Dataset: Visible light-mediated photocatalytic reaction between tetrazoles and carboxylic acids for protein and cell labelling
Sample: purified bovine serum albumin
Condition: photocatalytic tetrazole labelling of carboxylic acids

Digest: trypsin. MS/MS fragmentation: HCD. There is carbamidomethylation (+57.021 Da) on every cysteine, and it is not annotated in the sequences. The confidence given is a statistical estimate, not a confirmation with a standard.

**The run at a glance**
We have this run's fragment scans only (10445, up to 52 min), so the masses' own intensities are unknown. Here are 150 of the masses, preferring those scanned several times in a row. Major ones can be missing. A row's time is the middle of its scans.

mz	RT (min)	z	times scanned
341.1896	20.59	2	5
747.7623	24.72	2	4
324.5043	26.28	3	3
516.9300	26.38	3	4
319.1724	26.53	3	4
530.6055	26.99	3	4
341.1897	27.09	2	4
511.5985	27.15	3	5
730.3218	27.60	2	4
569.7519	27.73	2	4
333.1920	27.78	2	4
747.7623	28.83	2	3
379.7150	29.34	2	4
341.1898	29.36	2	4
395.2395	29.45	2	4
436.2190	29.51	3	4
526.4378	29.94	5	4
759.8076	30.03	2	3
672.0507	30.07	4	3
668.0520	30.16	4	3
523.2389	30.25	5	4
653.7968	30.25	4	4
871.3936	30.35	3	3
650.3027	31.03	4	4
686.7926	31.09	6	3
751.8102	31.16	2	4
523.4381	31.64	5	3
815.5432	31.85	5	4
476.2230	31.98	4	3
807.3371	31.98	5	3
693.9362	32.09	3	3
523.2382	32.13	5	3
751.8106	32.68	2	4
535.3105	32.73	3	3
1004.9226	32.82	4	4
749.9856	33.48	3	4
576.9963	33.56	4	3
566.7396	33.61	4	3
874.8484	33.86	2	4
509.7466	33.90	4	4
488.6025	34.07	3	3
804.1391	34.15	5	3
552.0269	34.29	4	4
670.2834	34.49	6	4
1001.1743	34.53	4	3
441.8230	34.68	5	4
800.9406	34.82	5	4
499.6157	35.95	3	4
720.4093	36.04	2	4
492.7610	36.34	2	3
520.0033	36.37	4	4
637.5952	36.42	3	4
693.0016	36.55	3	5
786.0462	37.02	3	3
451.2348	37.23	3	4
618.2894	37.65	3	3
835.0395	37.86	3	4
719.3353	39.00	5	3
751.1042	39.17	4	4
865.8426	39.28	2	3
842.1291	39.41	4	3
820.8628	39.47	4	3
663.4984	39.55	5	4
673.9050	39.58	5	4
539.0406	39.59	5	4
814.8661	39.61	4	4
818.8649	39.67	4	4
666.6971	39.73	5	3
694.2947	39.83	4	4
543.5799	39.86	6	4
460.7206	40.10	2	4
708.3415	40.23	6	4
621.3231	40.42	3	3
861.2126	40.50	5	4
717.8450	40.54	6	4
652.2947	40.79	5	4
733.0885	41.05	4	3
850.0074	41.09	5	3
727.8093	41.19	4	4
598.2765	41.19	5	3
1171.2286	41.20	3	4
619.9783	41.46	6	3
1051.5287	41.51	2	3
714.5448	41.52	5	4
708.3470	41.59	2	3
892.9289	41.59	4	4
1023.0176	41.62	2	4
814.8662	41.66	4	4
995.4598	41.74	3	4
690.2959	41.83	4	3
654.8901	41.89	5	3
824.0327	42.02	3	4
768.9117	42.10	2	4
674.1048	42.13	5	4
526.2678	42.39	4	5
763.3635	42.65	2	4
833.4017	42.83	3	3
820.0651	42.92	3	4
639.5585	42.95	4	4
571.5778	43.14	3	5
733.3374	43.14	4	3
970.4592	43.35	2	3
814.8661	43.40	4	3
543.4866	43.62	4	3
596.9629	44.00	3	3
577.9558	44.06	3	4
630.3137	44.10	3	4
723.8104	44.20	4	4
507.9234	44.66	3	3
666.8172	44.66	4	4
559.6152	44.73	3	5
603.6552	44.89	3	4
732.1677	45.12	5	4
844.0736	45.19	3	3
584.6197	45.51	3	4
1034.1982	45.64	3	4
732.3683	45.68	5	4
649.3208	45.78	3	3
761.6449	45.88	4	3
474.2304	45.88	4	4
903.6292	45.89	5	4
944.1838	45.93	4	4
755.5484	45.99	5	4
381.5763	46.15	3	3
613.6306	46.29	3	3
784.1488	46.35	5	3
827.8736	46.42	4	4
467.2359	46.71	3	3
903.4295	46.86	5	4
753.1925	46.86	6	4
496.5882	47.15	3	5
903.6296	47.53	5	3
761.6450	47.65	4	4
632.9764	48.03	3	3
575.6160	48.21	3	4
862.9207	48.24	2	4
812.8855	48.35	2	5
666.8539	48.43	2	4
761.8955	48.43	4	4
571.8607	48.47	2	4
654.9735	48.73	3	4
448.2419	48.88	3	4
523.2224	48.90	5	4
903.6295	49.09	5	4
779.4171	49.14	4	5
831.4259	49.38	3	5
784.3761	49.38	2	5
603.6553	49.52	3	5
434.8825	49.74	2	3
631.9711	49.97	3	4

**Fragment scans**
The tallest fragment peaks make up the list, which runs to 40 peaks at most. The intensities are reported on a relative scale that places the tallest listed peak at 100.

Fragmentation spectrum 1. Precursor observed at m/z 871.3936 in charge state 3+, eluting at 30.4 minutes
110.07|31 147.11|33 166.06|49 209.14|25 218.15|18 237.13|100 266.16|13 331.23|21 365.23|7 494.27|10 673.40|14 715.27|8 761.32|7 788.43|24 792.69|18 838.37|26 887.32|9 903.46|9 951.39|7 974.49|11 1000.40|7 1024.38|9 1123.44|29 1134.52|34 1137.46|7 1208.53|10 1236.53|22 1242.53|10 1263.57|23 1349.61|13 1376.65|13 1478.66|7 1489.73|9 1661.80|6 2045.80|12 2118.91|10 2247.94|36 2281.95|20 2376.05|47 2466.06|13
Fragment matches: y1 = 147.11; y2 = 218.15; y3 = 331.23; y6 = 673.40; y7 = 788.43; y8 = 903.46; y9 = 974.49; y10 = 1134.52; y11 = 1263.57; y12 = 1376.65; y13 = 1489.73; y15 = 1661.80; y18 = 2118.91; y19 = 2247.94; y20 = 2376.05; y20^3 = 792.69; y21^3 = 838.37; b2 = 237.13; b3 = 365.23; b4 = 494.27; b7 = 951.39; b9 = 1123.44; b10 = 1236.53; b11 = 1349.61; b12 = 1478.66; b19 = 2281.95; b21 = 2466.06; a2 = 209.14; a10 = 1208.53; int. HK = 266.16; H immonium = 110.07
Matches:
1. VHKECCHGDLLECADDRADLAK (firm, 99%)
From: Albumin (ALB, P02769)

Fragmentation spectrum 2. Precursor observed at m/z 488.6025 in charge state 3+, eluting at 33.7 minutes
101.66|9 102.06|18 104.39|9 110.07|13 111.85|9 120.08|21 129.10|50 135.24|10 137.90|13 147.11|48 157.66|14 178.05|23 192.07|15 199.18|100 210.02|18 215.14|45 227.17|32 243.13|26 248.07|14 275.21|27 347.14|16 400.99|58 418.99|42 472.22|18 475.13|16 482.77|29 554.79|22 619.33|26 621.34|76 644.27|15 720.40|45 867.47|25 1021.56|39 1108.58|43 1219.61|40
Fragment matches: y1 = 147.11; y2 = 275.21; y5 = 621.34; y6 = 720.40; y7 = 867.47; y8^2 = 482.77; y9 = 1021.56; y10 = 1108.58; y10^2 = 554.79; y11^2 = 619.33; b2 = 227.17; y1-18 = 129.10; y11-18 = 1219.61; a2 = 199.18; int. LE-28 = 215.14; int. LE = 243.13; int. SC = 248.07; int. VSC = 347.14; E immonium = 102.06; F immonium = 120.08
Matches:
1. ILESGPFVSCVKK (firm, 99%)
From: Serotransferrin (TF, Q29443)

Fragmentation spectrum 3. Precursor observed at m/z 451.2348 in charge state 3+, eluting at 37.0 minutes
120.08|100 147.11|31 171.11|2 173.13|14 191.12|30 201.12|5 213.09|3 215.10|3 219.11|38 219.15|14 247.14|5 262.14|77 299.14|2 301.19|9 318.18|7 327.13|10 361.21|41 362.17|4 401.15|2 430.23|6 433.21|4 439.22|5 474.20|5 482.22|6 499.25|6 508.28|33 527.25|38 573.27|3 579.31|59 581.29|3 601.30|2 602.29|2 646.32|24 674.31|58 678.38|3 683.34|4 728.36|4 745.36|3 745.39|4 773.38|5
Fragment matches: y1 = 147.11; y2 = 262.14; y3 = 361.21; y4 = 508.28; y5 = 579.31; y6 = 678.38; b2 = 201.12; b6 = 674.31; b7 = 773.38; a2 = 173.13; a6 = 646.32; a7 = 745.39; int. VA = 171.11; int. AF-28 = 191.12; int. VD = 215.10; int. AF = 219.11; int. FV-28 = 219.15; int. FV = 247.14; int. VAF = 318.18; int. FVD = 362.17; int. AFVD = 433.21; int. VMEN = 474.20; F immonium = 120.08
Matches:
1. TVMENVVAFVDK (fair, 75%)

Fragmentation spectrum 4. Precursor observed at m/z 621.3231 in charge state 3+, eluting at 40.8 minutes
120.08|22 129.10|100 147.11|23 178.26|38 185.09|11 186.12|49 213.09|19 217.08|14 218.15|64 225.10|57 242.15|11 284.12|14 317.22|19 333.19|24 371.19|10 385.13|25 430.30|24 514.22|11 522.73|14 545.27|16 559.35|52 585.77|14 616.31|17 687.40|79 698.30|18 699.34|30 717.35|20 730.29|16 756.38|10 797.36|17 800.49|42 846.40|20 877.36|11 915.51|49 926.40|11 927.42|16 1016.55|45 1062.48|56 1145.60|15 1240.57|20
Fragment matches: y1 = 147.11; y2 = 218.15; y3 = 317.22; y4 = 430.30; y5 = 559.35; y6 = 687.40; y7 = 800.49; y8 = 915.51; y9 = 1016.55; y10 = 1145.60; b2 = 186.12; b3 = 333.19; b5 = 545.27; b6 = 616.31; b7 = 717.35; b8 = 846.40; b10 = 1062.48; y1-18 = 129.10; y14-18^2 = 756.38; b7-18 = 699.34; b10-18^2 = 522.73; int. PD-28 = 185.09; int. PD = 213.09; int. TD = 217.08; int. LQ = 242.15; int. PDA = 284.12; int. LQE = 371.19; int. PDATE = 514.22; F immonium = 120.08
Matches:
1. GKFPDATETDLQELVAK (firm, 99%)
From: Vitamin D-binding protein (GC, Q3MHN5)

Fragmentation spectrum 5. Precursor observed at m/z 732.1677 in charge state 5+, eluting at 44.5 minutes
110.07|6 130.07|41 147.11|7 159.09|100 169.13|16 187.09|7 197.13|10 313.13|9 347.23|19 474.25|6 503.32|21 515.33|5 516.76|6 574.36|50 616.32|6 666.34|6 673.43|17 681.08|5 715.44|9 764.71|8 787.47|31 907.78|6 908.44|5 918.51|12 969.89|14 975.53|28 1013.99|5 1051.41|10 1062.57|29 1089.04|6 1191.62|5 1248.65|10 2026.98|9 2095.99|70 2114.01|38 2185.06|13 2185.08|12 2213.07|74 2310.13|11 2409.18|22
Fragment matches: y1 = 147.11; y3 = 347.23; y5 = 503.32; y6 = 574.36; y7 = 673.43; y8 = 787.47; y9 = 918.51; y10 = 975.53; y11 = 1062.57; y12 = 1248.65; b10^2 = 516.76; b12^2 = 666.34; b19 = 2026.98; b19^2 = 1013.99; b20 = 2114.01; b21 = 2213.07; b22 = 2310.13; b23 = 2409.18; y12-17^2 = 616.32; b20-18 = 2095.99; a21 = 2185.08; int. VP-28 = 169.13; int. VP = 197.13; H immonium = 110.07; W immonium = 159.09
Matches:
1. LGVHALSCHGWILGEHGDSSVPVWSGMNVAGVSLK (good, 90%)
From: L-lactate dehydrogenase A chain (LDHA, P13491, Oryctolagus cuniculus)

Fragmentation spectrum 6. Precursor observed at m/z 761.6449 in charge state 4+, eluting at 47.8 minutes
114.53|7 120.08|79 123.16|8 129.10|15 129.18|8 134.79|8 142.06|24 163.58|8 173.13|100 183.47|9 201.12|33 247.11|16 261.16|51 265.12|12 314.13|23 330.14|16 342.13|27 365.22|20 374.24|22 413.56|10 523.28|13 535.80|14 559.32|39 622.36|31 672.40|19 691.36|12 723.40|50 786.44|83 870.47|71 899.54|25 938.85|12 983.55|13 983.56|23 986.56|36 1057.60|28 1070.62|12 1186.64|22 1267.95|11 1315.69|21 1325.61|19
Fragment matches: y2 = 261.16; y3 = 374.24; y5 = 559.32; y6 = 672.40; y7 = 786.44; y8 = 899.54; y9 = 986.56; y10 = 1057.60; y11 = 1186.64; y12 = 1315.69; b2 = 201.12; b8 = 723.40; y1-18 = 129.10; a2 = 173.13; int. SGGQ = 330.14; F immonium = 120.08
Matches:
1. TVPPAVTGVTFLSGGQSEEEASINLNAINK (good, 90%)
From: Fructose-bisphosphate aldolase A (ALDOA, P00883, Oryctolagus cuniculus)

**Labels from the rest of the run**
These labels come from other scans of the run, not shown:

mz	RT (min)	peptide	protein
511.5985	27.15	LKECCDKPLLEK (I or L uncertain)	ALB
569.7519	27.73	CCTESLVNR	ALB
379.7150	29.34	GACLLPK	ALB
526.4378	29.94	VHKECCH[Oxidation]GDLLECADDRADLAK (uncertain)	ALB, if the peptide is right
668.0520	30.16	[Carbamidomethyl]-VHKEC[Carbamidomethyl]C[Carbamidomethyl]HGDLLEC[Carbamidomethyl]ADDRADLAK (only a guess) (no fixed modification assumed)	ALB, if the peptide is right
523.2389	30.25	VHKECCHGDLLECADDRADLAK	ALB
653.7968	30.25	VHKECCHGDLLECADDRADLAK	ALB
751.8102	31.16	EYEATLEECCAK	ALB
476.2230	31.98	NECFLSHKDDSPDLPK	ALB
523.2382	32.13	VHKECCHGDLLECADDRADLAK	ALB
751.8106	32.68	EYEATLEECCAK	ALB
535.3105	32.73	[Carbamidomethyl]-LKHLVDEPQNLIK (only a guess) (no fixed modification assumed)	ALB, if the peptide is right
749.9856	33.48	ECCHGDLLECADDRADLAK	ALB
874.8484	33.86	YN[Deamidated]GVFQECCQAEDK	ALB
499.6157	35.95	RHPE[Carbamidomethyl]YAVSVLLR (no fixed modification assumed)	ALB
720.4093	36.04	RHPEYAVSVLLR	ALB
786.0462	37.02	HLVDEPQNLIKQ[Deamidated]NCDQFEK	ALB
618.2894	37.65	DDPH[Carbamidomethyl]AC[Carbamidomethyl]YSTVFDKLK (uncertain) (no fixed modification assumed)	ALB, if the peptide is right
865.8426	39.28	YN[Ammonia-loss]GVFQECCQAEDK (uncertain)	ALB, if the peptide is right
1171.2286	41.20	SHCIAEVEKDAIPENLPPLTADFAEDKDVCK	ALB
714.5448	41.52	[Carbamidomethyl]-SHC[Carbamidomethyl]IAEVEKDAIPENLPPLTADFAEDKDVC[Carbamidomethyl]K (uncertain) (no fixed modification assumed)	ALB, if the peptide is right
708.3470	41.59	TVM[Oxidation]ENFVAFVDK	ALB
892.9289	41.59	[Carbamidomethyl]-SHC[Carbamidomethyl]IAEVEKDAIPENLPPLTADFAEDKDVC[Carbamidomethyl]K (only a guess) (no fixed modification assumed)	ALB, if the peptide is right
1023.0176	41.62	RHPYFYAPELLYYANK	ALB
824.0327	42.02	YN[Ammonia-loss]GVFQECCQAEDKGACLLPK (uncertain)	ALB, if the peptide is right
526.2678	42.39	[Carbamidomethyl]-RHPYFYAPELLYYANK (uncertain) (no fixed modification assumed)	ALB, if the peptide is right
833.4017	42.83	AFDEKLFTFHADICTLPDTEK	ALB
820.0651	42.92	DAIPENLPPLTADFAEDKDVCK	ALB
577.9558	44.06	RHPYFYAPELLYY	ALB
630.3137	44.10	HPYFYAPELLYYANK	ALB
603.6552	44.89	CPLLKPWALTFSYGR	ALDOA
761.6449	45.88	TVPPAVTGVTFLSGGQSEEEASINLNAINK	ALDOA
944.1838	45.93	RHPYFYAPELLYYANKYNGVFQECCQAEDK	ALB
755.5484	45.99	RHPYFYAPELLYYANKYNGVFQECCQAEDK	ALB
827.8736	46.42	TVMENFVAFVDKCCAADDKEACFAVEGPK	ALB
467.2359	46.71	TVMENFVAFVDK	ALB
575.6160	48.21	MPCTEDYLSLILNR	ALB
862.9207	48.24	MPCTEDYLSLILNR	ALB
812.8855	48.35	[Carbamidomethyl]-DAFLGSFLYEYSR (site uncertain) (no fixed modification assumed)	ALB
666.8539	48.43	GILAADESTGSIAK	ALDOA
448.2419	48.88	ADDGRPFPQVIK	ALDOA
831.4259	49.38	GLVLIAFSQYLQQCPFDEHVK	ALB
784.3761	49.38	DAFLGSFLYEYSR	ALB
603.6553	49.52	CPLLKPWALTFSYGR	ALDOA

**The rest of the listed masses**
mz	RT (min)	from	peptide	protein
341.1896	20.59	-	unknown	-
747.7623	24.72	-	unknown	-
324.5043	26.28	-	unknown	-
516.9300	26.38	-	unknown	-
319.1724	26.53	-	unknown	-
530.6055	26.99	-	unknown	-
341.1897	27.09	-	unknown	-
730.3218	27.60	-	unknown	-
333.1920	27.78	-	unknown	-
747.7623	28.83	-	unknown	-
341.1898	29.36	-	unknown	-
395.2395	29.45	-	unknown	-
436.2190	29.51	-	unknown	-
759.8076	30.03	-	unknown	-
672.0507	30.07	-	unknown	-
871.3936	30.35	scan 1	VHKECCHGDLLECADDRADLAK	ALB
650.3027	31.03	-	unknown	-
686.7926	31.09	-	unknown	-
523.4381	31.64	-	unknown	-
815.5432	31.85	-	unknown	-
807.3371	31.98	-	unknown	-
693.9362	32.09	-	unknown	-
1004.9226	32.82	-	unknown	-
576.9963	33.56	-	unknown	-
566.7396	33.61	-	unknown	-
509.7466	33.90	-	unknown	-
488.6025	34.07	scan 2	ILESGPFVSCVKK	TF
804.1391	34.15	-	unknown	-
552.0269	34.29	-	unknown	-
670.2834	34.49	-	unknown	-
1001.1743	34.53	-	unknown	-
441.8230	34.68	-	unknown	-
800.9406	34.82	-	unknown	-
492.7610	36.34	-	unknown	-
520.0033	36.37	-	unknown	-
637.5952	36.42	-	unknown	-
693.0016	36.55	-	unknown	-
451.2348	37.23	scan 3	TVMENVVAFVDK (uncertain)	-
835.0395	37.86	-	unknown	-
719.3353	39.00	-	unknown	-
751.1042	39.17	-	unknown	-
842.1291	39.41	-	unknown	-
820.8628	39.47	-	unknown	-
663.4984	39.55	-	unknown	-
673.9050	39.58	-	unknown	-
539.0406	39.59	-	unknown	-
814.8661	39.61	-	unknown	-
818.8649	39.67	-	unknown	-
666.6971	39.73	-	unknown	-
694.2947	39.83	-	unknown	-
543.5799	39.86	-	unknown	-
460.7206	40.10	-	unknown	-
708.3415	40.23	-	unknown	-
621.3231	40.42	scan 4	GKFPDATETDLQELVAK	GC
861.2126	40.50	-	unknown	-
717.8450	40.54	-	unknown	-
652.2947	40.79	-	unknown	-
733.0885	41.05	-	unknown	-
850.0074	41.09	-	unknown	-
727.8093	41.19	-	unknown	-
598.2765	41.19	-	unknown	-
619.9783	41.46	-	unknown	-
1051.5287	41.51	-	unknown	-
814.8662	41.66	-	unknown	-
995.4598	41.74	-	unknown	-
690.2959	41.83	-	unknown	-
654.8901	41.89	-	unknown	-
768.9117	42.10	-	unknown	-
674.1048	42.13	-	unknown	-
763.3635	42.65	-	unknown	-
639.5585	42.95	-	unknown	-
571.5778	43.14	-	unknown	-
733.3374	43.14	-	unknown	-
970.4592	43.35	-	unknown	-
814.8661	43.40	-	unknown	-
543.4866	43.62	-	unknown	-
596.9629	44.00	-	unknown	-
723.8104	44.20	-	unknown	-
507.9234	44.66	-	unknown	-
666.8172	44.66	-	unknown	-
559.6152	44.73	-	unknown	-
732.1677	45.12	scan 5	LGVHALSCHGWILGEHGDSSVPVWSGMNVAGVSLK	LDHA
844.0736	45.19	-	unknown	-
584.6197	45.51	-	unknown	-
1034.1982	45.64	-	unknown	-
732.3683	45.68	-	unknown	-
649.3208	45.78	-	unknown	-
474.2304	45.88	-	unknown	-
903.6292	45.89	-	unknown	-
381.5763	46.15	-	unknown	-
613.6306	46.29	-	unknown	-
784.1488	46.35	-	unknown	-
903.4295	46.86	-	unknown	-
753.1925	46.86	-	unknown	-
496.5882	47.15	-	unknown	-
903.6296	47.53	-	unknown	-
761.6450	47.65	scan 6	TVPPAVTGVTFLSGGQSEEEASINLNAINK	ALDOA
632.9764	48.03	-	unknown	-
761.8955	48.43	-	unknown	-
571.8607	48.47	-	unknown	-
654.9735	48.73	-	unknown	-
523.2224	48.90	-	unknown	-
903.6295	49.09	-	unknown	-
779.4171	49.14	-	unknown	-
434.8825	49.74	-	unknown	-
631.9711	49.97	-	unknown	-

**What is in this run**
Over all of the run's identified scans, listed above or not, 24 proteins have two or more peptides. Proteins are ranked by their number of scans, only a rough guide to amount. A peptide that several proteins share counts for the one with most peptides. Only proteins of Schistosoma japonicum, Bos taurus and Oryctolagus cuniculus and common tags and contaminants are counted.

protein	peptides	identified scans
Albumin (ALB, P02769)	194	1270
Serotransferrin (TF, Q29443)	68	112
Fructose-bisphosphate aldolase A (ALDOA, P00883, Oryctolagus cuniculus)	27	102
Vitamin D-binding protein (GC, Q3MHN5)	31	52
L-lactate dehydrogenase A chain (LDHA, P13491, Oryctolagus cuniculus)	13	26
Transthyretin (TTR, O46375)	9	21
Serpin A3-1 (SERPINA3-1, Q9TTE1)	15	20
Alpha-1-acid glycoprotein (ORM1, Q3SZR3)	8	12
Alpha-1B-glycoprotein (A1BG, Q2KJF1)	10	10
Leucine rich alpha-2-glycoprotein 1 (LRG1, A0AAA9TBW3)	8	9
Ig-like domain-containing protein (A0A3Q1M3L6)	7	8
Protein HP-20 homolog (Q2KIT0)	5	7
Tropomyosin alpha-1 chain (TPM1, Q5KR49)	5	6
Serpin A3-3 (SERPINA3-3, Q3ZEJ6) (or a close relative)	4	5
Trypsin (P00761, Sus scrofa), a common contaminant	4	5
Alpha-1-antiproteinase (SERPINA1, P34955)	4	4
Protein HP-25 homolog 1 (Q2KIX7)	4	4
Zinc-alpha-2-glycoprotein (AZGP1, Q3ZCH5)	4	4
Protein HP-25 homolog 2 (Q2KIU3)	3	4
Streptavidin (P22629, Streptomyces avidinii), a common contaminant	3	4
Maltase-glucoamylase (MGAM, A0ABI0NWJ5)	3	3
Albumin (ALB, P02768, Homo sapiens), a common contaminant	2	3
Serpin A3-5 (SERPINA3-5, A2I7N1)	2	2
Histone H2A type 1 (P0C0S9) (or a close relative)	2	2